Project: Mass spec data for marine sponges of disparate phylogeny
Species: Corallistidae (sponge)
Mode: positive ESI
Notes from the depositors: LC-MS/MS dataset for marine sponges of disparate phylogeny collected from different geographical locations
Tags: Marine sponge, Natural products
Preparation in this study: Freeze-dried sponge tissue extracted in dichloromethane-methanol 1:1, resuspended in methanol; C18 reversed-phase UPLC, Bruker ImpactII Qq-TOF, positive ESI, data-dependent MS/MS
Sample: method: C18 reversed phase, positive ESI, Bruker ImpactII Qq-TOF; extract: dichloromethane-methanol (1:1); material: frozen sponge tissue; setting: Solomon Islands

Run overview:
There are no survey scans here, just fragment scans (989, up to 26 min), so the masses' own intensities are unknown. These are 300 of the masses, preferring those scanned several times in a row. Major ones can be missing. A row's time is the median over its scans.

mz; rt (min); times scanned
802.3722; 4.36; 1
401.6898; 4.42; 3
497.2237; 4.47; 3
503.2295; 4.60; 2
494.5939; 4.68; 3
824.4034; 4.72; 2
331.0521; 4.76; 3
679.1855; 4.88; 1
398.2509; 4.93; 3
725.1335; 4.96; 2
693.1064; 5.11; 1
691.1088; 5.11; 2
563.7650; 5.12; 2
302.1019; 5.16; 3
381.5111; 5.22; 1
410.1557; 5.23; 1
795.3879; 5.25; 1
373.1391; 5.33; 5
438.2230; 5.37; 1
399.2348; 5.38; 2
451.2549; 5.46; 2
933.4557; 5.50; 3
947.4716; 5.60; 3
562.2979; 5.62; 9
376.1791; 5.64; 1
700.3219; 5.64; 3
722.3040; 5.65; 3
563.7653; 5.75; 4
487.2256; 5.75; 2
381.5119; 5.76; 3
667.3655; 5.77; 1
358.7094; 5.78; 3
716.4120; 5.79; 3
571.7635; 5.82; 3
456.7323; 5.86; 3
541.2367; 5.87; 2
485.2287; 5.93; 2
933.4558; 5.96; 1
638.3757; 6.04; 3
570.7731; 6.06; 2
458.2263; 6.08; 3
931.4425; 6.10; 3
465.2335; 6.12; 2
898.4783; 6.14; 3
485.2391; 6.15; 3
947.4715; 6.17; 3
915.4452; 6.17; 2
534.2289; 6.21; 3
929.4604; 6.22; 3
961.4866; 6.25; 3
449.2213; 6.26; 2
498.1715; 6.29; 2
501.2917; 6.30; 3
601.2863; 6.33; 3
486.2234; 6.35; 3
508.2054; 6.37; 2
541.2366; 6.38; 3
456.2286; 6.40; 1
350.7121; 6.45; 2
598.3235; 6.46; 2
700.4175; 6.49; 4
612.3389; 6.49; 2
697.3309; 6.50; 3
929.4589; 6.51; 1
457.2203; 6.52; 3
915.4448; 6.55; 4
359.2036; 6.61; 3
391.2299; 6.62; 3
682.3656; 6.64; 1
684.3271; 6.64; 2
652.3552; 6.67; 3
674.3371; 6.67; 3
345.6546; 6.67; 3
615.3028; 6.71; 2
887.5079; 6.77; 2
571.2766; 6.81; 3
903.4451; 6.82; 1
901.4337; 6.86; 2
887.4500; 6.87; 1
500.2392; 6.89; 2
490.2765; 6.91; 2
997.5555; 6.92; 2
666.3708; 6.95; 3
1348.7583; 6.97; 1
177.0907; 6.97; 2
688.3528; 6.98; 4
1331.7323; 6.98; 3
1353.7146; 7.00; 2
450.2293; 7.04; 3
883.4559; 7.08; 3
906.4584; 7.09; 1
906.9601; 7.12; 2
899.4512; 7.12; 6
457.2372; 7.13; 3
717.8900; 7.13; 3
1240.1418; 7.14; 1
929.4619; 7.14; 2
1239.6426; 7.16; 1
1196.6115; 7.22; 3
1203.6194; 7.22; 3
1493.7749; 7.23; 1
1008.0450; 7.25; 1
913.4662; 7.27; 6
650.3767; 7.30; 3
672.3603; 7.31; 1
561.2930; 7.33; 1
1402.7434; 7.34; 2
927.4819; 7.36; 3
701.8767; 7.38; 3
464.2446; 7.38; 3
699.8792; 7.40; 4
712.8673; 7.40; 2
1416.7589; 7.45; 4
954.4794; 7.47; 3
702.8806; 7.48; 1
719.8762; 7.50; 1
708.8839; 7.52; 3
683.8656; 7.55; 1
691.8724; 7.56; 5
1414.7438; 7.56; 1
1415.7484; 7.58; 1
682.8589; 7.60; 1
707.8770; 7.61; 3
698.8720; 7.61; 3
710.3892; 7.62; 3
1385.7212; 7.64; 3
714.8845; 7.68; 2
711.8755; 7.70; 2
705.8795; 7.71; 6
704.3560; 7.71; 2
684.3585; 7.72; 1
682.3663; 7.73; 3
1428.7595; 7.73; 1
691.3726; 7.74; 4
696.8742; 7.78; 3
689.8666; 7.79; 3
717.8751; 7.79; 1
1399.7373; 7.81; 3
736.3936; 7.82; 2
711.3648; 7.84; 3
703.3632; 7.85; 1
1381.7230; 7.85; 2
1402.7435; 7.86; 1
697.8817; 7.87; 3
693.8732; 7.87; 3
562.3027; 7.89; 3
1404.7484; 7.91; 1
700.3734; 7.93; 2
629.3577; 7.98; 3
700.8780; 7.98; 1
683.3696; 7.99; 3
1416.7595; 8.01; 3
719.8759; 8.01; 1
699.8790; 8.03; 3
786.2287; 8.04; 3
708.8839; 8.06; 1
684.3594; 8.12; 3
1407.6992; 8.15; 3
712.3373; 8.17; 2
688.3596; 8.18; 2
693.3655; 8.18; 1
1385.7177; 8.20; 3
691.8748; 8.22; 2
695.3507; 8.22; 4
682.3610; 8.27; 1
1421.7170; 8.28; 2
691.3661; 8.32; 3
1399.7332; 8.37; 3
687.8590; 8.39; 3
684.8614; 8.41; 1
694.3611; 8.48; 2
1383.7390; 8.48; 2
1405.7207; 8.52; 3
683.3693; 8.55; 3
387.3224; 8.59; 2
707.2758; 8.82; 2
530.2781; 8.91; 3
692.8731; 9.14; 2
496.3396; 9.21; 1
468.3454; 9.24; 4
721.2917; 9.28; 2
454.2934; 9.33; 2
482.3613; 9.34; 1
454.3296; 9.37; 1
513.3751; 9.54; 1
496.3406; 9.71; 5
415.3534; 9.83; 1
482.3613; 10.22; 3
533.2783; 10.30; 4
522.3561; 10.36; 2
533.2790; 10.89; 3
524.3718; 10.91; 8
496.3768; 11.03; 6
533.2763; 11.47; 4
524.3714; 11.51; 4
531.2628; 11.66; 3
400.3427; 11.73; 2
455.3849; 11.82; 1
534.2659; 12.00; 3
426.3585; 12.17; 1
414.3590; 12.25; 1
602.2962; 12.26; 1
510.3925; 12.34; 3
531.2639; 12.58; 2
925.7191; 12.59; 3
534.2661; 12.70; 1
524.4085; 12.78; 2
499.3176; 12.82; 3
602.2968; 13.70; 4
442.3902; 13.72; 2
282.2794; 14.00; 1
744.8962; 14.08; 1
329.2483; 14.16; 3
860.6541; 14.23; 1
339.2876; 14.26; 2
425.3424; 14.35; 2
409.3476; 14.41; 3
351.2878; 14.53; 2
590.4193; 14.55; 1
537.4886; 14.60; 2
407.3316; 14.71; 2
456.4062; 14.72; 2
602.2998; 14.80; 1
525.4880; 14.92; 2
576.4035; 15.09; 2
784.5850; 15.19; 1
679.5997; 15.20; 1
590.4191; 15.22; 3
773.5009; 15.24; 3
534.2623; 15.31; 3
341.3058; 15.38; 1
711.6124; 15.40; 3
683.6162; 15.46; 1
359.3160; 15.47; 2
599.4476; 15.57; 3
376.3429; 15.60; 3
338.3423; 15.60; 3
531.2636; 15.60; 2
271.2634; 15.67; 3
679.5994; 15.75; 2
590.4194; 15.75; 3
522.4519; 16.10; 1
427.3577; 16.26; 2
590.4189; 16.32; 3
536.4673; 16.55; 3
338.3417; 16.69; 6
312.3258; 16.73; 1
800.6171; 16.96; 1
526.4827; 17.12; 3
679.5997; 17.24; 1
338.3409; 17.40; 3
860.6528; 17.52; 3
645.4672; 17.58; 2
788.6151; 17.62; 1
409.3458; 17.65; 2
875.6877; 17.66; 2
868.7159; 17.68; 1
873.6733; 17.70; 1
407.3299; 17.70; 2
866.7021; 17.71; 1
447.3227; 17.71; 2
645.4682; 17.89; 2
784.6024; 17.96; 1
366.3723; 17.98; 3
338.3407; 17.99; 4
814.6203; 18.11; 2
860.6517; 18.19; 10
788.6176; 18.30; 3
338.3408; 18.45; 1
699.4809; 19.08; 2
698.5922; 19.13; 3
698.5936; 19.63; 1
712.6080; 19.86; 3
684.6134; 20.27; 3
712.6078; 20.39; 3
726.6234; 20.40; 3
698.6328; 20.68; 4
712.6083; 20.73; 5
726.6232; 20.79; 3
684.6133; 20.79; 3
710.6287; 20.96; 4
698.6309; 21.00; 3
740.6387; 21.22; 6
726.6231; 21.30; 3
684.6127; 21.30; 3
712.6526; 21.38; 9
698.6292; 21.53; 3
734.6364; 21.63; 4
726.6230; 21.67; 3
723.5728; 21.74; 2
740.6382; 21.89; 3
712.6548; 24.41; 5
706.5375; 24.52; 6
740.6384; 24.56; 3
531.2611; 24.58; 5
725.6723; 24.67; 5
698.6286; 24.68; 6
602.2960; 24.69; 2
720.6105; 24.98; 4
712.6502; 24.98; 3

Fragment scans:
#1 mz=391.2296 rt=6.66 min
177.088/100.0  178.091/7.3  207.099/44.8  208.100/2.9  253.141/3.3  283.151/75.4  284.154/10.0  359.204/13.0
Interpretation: Putatively Hexa(methoxymethyl)melamine (C15H30N6O6, [M+H]+): COCN(COC)c1nc(N(COC)COC)nc(N(COC)COC)n1.
Peak assignments:
- 253.141 = C9H21N2O6+
- 283.151 = C13H21N3O4+•
- 359.204 = C14H27N6O5+ (CH4O lost)

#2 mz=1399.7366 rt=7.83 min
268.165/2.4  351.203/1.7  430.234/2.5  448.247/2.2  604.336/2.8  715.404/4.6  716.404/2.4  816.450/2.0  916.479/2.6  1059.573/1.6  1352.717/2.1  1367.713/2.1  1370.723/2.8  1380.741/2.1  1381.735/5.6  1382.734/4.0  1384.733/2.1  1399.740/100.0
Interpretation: Tentatively papuamide C, CC=C(NC(=O)C(NC(=O)CNC(=O)C(C)(O)C(O)C=CC(C)=CC(C)CC)C(C)O)C(=O)NC(C(=O)NC1C(=O)NC(COC)C(=O)NCC(=O)NC(C)C(=O)N(C)C(C(C)O)C(=O)NC(C(OC)c2ccc(O)cc2)C(=O)N2CCCCC2C(=O)OC1C(C)C)C(C)C(C)C(N)=O or a related isomer (C66H102N12O21, [M+H]+). Class: Peptidomimetics.
Peak assignments:
- 268.165 = C13H22N3O3+
- 1367.713 = C65H99N12O20+ (CH4O lost)
- 1381.735 = C66H101N12O20+ (H2O lost)
- 1382.734 = C66H102N12O20+•
- 1399.740 = C66H103N12O21+ precursor

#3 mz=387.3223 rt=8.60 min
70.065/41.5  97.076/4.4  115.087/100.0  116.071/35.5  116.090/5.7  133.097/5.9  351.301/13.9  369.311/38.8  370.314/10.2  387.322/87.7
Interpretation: C21H42N2O4, [M+H]+: 3-hydroxyhexadecanoyl ornithine or an isomer (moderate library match). CCCCCCCCCCCCCC(O)CC(=O)NC(CCCN)C(=O)O The isomer (3-hydroxypentadecanoyl)lysine fits about as well.
Peak assignments:
- 70.065 = C4H8N+
- 115.087 = C5H11N2O+
- 116.071 = C5H10NO2+
- 133.097 = C5H13N2O2+
- 351.301 = C21H39N2O2+ (2 H2O lost)
- 369.311 = C21H41N2O3+ (H2O lost)
- 387.322 = C21H43N2O4+ precursor

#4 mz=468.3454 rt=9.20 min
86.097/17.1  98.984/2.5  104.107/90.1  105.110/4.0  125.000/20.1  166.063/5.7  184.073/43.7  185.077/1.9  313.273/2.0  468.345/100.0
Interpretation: Likely the lipid LPC O-15:0 (C23H50NO6P, [M+H]+).
Peak assignments:
- 86.097 = C5H12N+
- 104.107 = C5H14NO+
- 125.000 = C2H6O4P+
- 166.063 = C5H13NO3P+
- 184.073 = C5H15NO4P+
- 468.345 = C23H51NO6P+ precursor

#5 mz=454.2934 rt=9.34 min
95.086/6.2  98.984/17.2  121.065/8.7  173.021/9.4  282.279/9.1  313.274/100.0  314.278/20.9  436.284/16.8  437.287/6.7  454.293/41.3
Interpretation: [M+H]+ of LPE 16:0, C21H44NO7P (rule-based lipid annotation).
Peak assignments:
- 95.086 = C7H11+
- 98.984 = H4O4P+
- 121.065 = C8H9O+
- 173.021 = C3H10O6P+
- 282.279 = C18H36NO+
- 313.274 = C19H37O3+
- 436.284 = C21H43NO6P+ (H2O lost)
- 454.293 = C21H45NO7P+ precursor

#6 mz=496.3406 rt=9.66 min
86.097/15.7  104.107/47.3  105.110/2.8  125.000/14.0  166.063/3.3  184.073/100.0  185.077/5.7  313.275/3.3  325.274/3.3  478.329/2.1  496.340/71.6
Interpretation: lysophosphatidylcholine; LPC 16:0; C24H50NO7P; [M+H]+.
Peak assignments:
- 86.097 = C5H12N+
- 104.107 = C5H14NO+
- 125.000 = C2H6O4P+
- 184.073 = C5H15NO4P+
- 496.340 = C24H51NO7P+ precursor

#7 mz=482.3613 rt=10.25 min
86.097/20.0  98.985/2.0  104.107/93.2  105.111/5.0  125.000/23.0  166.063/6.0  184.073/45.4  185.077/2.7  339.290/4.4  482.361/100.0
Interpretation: [M+H]+ of LPC O-16:0, C24H52NO6P; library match, given at the level the spectrum supports. Compound class: ether lysophosphatidylcholine.
Peak assignments:
- 86.097 = C5H12N+
- 98.985 = H4O4P+
- 104.107 = C5H14NO+
- 125.000 = C2H6O4P+
- 166.063 = C5H13NO3P+
- 184.073 = C5H15NO4P+
- 482.361 = C24H53NO6P+ precursor

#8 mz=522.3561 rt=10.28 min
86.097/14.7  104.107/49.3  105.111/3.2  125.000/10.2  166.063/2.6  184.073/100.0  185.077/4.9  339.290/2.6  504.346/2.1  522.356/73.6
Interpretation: [M+H]+ of LPC 18:1, C26H52NO7P (rule-based lipid annotation).
Peak assignments:
- 86.097 = C5H12N+
- 104.107 = C5H14NO+
- 125.000 = C2H6O4P+
- 184.073 = C5H15NO4P+
- 522.356 = C26H53NO7P+ precursor

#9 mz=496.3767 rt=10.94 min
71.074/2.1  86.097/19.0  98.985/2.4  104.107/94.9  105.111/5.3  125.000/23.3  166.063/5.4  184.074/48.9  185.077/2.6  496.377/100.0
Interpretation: Likely the lipid LPC O-17:0 (C25H54NO6P, [M+H]+).
Peak assignments:
- 86.097 = C5H12N+
- 104.107 = C5H14NO+
- 125.000 = C2H6O4P+
- 166.063 = C5H13NO3P+
- 184.074 = C5H15NO4P+
- 496.377 = C25H55NO6P+ precursor

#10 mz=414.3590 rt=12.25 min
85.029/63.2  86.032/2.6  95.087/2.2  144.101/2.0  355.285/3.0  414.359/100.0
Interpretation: CAR 17:0, C24H47NO4, [M+H]+; acylcarnitine by its class-specific fragments.
Peak assignments:
- 85.029 = C4H5O2+
- 355.285 = C21H39O4+ (C3H9N lost)
- 414.359 = C24H48NO4+ precursor

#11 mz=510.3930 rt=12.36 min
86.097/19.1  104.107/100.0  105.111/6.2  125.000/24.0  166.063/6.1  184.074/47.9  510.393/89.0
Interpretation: Lipid LPC O-18:0 (C26H56NO6P, [M+H]+), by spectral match. Compound class: ether lysophosphatidylcholine.
Peak assignments:
- 86.097 = C5H12N+
- 104.107 = C5H14NO+
- 125.000 = C2H6O4P+
- 166.063 = C5H13NO3P+
- 184.074 = C5H15NO4P+
- 510.393 = C26H57NO6P+ precursor

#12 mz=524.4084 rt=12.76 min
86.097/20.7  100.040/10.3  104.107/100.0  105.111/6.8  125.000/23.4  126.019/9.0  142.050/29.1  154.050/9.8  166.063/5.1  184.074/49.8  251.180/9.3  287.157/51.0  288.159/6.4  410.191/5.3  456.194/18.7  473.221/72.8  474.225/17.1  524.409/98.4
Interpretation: A weak lead: LPC O-19:0, C27H58NO6P, [M+H]+.
Peak assignments:
- 86.097 = C5H12N+
- 100.040 = C4H6NO2+
- 104.107 = C5H14NO+
- 125.000 = C2H6O4P+
- 126.019 = C5H4NO3+
- 142.050 = C6H8NO3+
- 154.050 = C7H8NO3+
- 166.063 = C5H13NO3P+
- 184.074 = C5H15NO4P+
- 251.180 = C19H23+
- 524.409 = C27H59NO6P+ precursor

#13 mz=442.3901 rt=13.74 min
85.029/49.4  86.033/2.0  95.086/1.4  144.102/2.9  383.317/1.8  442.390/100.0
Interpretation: Lipid: CAR 19:0 (C26H51NO4, [M+H]+).
Peak assignments:
- 85.029 = C4H5O2+
- 144.102 = C7H14NO2+
- 442.390 = C26H52NO4+ precursor

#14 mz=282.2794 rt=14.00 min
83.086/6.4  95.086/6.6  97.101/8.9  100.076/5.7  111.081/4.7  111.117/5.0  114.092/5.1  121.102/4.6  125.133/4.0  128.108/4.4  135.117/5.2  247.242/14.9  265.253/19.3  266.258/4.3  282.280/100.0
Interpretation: A weak lead: FA 18:1 amide, C18H35NO, [M+H]+.
Peak assignments:
- 83.086 = C6H11+
- 95.086 = C7H11+
- 97.101 = C7H13+
- 100.076 = C5H10NO+
- 111.081 = C7H11O+
- 111.117 = C8H15+
- 114.092 = C6H12NO+
- 121.102 = C9H13+
- 125.133 = C9H17+
- 128.108 = C7H14NO+
- 135.117 = C10H15+
- 247.242 = C18H31+ (H2O + NH3 lost)
- 265.253 = C18H33O+ (NH3 lost)
- 282.280 = C18H36NO+ precursor

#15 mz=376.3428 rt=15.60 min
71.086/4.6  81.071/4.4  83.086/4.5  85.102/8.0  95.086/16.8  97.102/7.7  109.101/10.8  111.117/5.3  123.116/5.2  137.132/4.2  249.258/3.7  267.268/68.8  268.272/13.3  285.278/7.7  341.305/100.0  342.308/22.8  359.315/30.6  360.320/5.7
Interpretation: Level 3: C21H42O4 | [M+NH4]+ | MG 18:0 or isomer.
Peak assignments:
- 71.086 = C5H11+
- 81.071 = C6H9+
- 83.086 = C6H11+
- 85.102 = C6H13+
- 95.086 = C7H11+
- 97.102 = C7H13+
- 109.101 = C8H13+
- 111.117 = C8H15+
- 123.116 = C9H15+
- 137.132 = C10H17+
- 249.258 = C18H33+
- 267.268 = C18H35O+
- 285.278 = C18H37O2+ (C3H9NO2 lost)
- 341.305 = C21H41O3+ (H2O + NH3 lost)
- 359.315 = C21H43O4+ (NH3 lost)

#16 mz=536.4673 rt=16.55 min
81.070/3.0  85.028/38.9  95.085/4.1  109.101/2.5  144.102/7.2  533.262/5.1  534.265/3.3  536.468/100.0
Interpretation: A weak lead: CAR 26:2, C33H61NO4, [M+H]+.
Peak assignments:
- 81.070 = C6H9+
- 85.028 = C4H5O2+
- 95.085 = C7H11+
- 109.101 = C8H13+
- 144.102 = C7H14NO2+
- 536.468 = C33H62NO4+ precursor

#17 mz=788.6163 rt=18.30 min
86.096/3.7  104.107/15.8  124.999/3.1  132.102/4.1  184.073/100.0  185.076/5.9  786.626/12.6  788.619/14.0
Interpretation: [M+H]+ of PC 36:1, C44H86NO8P (rule-based lipid annotation). Sum composition; the individual chains are not resolved.
Peak assignments:
- 104.107 = C5H14NO+
- 132.102 = C6H14NO2+
- 184.073 = C5H15NO4P+
- 788.619 = C44H87NO8P+ precursor

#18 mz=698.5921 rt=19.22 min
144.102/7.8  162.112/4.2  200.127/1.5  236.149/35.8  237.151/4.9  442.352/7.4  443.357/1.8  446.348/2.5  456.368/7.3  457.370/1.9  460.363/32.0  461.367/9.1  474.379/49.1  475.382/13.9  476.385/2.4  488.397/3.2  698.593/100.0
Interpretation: Fragments are those of a DGTS or DGTA betaine lipid. Mass fits DGTS 31:0, C41H79NO7, as [M+H]+. Sum composition; the individual chains are not resolved.
Peak assignments:
- 144.102 = C7H14NO2+
- 162.112 = C7H16NO3+
- 236.149 = C10H22NO5+
- 442.352 = C25H48NO5+
- 446.348 = C24H48NO6+
- 456.368 = C26H50NO5+
- 460.363 = C25H50NO6+
- 474.379 = C26H52NO6+
- 488.397 = C27H54NO6+
- 698.593 = C41H80NO7+ precursor

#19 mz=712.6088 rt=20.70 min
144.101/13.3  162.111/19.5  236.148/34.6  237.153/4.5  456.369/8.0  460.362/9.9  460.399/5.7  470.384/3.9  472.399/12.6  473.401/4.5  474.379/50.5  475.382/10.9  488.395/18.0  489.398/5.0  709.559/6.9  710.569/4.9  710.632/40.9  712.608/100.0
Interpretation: Fragments are those of a DGTS or DGTA betaine lipid. Mass fits DGTS 32:0, C42H81NO7, as [M+H]+.
Peak assignments:
- 456.369 = C26H50NO5+
- 460.362 = C25H50NO6+
- 460.399 = C26H54NO5+
- 470.384 = C27H52NO5+
- 472.399 = C27H54NO5+
- 474.379 = C26H52NO6+
- 488.395 = C27H54NO6+
- 712.608 = C42H82NO7+ precursor

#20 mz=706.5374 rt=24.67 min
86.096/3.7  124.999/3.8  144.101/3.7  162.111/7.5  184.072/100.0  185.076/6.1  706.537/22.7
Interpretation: phosphatidylcholine; PC 30:0; C38H76NO8P; [M+H]+.
Peak assignments:
- 184.072 = C5H15NO4P+
- 706.537 = C38H77NO8P+ precursor

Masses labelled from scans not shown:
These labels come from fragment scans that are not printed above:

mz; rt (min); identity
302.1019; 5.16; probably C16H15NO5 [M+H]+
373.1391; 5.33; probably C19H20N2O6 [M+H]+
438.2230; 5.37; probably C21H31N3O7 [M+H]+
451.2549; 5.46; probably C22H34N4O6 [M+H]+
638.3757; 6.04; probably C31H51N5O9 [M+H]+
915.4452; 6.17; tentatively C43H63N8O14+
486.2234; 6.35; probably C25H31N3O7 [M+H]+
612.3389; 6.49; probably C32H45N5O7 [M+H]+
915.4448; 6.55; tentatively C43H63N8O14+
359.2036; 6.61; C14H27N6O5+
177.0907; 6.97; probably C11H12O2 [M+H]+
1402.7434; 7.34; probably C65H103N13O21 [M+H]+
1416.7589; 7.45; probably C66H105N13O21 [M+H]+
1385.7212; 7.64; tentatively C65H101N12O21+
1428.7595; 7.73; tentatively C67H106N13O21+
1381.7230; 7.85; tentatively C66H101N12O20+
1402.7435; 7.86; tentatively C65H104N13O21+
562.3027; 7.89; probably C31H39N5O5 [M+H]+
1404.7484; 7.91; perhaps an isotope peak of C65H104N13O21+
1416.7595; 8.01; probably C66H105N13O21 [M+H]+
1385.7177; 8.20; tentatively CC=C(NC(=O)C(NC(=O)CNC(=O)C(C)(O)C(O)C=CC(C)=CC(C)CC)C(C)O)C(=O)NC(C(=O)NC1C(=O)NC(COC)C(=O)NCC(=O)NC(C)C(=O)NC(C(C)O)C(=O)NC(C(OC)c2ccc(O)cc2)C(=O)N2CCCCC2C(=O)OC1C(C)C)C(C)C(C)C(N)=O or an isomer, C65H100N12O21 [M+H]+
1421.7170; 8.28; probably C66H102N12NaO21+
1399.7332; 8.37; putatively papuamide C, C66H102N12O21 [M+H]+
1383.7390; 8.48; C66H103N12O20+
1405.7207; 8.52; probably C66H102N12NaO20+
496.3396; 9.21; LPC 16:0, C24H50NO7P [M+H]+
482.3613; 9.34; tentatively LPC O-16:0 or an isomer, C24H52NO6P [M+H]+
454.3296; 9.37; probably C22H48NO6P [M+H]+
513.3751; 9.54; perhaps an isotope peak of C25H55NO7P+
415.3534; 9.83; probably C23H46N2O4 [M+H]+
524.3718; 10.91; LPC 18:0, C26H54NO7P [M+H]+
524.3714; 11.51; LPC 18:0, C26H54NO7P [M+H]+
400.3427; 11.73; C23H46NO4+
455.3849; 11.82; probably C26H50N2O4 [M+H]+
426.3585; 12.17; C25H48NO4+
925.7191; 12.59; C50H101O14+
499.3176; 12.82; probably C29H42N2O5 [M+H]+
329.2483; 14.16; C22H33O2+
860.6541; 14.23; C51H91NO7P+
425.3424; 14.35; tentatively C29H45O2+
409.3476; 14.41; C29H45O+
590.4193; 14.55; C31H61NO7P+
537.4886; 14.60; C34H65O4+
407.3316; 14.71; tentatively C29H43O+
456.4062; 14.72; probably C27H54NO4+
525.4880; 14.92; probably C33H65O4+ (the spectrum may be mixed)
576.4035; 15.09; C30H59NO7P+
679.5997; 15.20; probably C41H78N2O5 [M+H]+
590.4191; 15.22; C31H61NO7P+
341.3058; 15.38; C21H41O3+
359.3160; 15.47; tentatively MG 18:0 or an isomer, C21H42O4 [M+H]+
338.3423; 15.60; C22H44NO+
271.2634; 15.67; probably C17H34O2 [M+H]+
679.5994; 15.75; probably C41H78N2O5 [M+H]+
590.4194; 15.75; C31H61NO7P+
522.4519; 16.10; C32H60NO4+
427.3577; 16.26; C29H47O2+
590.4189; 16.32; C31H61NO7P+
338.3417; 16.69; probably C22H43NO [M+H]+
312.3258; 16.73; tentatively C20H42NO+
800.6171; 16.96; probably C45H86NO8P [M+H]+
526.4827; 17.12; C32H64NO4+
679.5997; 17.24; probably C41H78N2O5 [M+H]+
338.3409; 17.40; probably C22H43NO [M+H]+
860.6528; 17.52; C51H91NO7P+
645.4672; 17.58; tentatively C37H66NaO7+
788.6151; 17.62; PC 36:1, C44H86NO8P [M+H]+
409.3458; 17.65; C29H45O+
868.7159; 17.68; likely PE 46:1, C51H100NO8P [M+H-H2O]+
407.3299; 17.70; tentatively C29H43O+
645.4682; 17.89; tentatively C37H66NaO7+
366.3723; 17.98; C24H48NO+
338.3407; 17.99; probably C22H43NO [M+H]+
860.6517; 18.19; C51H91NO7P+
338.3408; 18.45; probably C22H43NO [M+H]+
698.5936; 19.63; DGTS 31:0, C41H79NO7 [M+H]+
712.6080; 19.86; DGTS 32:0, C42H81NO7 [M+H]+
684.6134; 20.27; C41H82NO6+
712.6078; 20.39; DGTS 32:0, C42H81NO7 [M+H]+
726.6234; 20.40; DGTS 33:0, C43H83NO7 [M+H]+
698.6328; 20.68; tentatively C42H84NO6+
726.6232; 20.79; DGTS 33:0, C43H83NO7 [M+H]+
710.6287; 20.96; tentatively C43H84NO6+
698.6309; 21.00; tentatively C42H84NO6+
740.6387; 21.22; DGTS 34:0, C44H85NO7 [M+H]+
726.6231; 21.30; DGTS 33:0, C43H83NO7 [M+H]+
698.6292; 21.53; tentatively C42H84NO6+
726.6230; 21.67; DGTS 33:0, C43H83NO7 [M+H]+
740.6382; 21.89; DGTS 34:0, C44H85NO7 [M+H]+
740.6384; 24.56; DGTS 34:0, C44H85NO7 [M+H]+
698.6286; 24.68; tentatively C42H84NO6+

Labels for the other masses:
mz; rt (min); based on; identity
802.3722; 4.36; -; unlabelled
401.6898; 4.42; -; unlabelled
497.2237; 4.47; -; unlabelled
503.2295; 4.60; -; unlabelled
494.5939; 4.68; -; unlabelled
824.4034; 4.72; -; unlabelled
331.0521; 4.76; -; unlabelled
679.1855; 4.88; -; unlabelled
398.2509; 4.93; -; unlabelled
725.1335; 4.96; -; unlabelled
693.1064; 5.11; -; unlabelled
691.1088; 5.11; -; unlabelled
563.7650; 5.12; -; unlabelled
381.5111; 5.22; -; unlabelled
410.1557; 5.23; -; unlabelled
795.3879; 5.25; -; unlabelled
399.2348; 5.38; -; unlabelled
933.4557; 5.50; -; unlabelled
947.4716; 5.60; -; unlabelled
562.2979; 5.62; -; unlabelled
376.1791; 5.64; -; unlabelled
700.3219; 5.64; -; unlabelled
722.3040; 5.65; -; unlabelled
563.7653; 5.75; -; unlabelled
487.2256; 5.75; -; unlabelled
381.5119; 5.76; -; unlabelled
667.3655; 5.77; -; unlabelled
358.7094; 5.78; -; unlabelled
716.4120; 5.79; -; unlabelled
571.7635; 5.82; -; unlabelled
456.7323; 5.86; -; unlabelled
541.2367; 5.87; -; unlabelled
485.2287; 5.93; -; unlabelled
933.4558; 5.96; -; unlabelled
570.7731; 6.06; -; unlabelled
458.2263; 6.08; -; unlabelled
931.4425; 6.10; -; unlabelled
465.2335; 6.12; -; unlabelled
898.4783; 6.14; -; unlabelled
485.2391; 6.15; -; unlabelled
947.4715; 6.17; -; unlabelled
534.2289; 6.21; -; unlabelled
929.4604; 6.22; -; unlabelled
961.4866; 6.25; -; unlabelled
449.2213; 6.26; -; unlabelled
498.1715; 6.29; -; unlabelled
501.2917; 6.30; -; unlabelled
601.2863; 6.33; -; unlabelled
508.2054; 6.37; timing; probably [M+Na]+ of the molecule that gives 486.2234 (C25H31N3O7)
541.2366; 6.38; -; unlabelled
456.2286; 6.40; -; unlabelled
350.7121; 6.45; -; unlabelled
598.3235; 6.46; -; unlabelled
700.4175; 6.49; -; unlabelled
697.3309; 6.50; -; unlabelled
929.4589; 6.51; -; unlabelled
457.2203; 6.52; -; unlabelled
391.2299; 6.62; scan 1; putatively Hexa(methoxymethyl)melamine, C15H30N6O6 [M+H]+, usually a lab contaminant
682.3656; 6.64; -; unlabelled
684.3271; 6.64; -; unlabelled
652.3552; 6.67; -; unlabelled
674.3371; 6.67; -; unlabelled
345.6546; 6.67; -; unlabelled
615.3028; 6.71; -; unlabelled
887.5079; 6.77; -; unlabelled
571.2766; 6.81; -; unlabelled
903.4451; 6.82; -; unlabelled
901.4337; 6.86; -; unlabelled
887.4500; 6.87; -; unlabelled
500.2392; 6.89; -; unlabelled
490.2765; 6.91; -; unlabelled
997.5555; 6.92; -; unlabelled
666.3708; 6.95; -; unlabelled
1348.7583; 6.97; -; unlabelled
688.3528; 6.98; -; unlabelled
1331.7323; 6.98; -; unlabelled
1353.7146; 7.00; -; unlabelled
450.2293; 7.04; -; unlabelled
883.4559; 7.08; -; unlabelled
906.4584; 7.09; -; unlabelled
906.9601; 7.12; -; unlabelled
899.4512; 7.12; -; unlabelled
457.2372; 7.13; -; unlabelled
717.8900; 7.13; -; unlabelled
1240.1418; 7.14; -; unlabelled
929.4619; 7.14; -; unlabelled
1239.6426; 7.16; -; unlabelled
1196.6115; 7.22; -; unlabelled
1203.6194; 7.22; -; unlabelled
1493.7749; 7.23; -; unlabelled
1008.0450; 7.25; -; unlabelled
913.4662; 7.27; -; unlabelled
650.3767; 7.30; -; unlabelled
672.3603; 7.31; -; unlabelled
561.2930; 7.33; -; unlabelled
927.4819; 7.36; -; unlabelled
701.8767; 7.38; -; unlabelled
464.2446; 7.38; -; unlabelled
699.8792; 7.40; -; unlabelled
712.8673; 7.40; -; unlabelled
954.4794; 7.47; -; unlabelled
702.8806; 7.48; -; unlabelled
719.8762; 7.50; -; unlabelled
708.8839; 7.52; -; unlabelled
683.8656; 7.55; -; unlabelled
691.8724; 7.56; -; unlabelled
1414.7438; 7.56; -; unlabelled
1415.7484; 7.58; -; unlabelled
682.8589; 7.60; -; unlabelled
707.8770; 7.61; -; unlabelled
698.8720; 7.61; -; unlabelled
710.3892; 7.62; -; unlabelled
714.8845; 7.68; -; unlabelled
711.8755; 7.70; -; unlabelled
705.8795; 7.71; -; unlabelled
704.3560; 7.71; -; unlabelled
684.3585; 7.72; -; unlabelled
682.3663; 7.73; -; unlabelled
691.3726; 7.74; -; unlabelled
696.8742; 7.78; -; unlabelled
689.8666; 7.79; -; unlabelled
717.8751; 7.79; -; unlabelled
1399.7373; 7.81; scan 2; tentatively papuamide C or an isomer, C66H102N12O21 [M+H]+
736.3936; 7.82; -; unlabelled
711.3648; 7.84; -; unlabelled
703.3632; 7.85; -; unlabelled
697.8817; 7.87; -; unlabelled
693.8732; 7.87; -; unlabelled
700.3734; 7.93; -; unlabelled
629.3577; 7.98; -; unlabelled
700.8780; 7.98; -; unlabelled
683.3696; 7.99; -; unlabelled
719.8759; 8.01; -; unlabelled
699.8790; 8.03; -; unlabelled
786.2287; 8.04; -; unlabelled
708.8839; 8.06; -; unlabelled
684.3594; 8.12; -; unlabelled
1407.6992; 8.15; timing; probably [M+Na]+ of the molecule that gives 1385.7177 (C65H100N12O21)
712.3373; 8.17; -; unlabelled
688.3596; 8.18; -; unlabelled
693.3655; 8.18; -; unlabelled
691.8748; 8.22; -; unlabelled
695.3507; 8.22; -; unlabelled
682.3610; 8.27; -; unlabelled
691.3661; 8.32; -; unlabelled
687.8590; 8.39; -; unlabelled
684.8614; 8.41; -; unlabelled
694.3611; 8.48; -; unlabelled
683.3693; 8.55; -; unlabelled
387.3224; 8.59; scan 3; tentatively 3-hydroxyhexadecanoyl ornithine or an isomer, C21H42N2O4 [M+H]+
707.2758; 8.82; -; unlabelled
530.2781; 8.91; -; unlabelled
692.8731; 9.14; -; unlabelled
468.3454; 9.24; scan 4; likely LPC O-15:0, C23H50NO6P [M+H]+
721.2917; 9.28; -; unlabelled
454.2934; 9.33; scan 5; LPE 16:0, C21H44NO7P [M+H]+
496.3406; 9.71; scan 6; LPC 16:0, C24H50NO7P [M+H]+
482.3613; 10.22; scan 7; putatively LPC O-16:0, C24H52NO6P [M+H]+
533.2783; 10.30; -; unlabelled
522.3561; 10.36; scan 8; LPC 18:1, C26H52NO7P [M+H]+
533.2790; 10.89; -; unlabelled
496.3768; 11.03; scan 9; likely LPC O-17:0, C25H54NO6P [M+H]+
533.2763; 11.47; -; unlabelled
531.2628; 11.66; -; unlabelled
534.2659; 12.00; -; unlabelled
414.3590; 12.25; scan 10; CAR 17:0, C24H47NO4 [M+H]+
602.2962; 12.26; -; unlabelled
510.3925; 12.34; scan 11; putatively LPC O-18:0, C26H56NO6P [M+H]+
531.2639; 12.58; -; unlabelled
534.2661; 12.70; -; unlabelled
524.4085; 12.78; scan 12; tentatively LPC O-19:0, C27H58NO6P [M+H]+
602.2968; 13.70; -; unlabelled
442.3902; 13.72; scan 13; CAR 19:0, C26H51NO4 [M+H]+
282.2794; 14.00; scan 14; tentatively FA 18:1 amide, C18H35NO [M+H]+, usually a lab contaminant
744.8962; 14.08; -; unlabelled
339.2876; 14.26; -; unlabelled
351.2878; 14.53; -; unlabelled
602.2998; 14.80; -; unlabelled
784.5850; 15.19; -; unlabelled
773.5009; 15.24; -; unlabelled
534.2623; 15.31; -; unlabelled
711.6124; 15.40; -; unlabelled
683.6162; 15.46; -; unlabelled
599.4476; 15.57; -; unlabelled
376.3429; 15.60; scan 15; tentatively MG 18:0 or an isomer, C21H42O4 [M+NH4]+
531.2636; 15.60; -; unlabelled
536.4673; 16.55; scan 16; tentatively CAR 26:2, C33H61NO4 [M+H]+
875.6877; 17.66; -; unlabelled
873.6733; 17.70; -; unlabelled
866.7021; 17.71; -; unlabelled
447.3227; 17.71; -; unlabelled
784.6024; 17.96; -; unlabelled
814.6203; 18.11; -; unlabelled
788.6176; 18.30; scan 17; PC 36:1, C44H86NO8P [M+H]+
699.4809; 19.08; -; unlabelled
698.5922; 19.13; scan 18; DGTS 31:0, C41H79NO7 [M+H]+
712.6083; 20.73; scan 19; DGTS 32:0, C42H81NO7 [M+H]+
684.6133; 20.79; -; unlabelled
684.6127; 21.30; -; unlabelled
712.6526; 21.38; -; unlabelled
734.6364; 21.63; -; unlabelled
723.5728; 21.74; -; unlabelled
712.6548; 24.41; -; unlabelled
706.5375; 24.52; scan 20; PC 30:0, C38H76NO8P [M+H]+
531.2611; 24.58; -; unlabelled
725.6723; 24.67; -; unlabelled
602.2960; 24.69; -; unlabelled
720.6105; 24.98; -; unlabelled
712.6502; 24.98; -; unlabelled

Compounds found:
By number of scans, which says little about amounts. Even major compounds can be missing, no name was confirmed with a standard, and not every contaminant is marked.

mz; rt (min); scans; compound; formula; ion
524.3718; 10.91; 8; LPC 18:0; C26H54NO7P; [M+H]+
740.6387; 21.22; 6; DGTS 34:0; C44H85NO7; [M+H]+
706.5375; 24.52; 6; PC 30:0; C38H76NO8P; [M+H]+
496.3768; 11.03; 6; likely LPC O-17:0; C25H54NO6P; [M+H]+
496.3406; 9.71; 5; LPC 16:0; C24H50NO7P; [M+H]+
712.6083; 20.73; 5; DGTS 32:0; C42H81NO7; [M+H]+
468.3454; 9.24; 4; likely LPC O-15:0; C23H50NO6P; [M+H]+
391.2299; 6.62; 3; putatively Hexa(methoxymethyl)melamine, usually a lab contaminant; C15H30N6O6; [M+H]+
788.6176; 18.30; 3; PC 36:1; C44H86NO8P; [M+H]+
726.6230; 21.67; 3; DGTS 33:0; C43H83NO7; [M+H]+
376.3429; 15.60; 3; tentatively MG 18:0 or an isomer; C21H42O4; [M+NH4]+
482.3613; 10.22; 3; putatively LPC O-16:0; C24H52NO6P; [M+H]+
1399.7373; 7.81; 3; tentatively papuamide C or an isomer; C66H102N12O21; [M+H]+
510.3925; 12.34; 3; putatively LPC O-18:0; C26H56NO6P; [M+H]+
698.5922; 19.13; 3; DGTS 31:0; C41H79NO7; [M+H]+
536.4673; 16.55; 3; tentatively CAR 26:2; C33H61NO4; [M+H]+
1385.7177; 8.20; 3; tentatively CC=C(NC(=O)C(NC(=O)CNC(=O)C(C)(O)C(O)C=CC(C)=CC(C)CC)C(C)O)C(=O)NC(C(=O)NC1C(=O)NC(COC)C(=O)NCC(=O)NC(C)C(=O)NC(C(C)O)C(=O)NC(C(OC)c2ccc(O)cc2)C(=O)N2CCCCC2C(=O)OC1C(C)C)C(C)C(C)C(N)=O or an isomer; C65H100N12O21; [M+H]+
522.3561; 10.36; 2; LPC 18:1; C26H52NO7P; [M+H]+
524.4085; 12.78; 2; tentatively LPC O-19:0; C27H58NO6P; [M+H]+
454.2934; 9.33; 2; LPE 16:0; C21H44NO7P; [M+H]+
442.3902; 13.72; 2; CAR 19:0; C26H51NO4; [M+H]+
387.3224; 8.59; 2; tentatively 3-hydroxyhexadecanoyl ornithine or an isomer; C21H42N2O4; [M+H]+
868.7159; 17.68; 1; likely PE 46:1; C51H100NO8P; [M+H-H2O]+
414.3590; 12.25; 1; CAR 17:0; C24H47NO4; [M+H]+
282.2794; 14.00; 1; tentatively FA 18:1 amide, usually a lab contaminant; C18H35NO; [M+H]+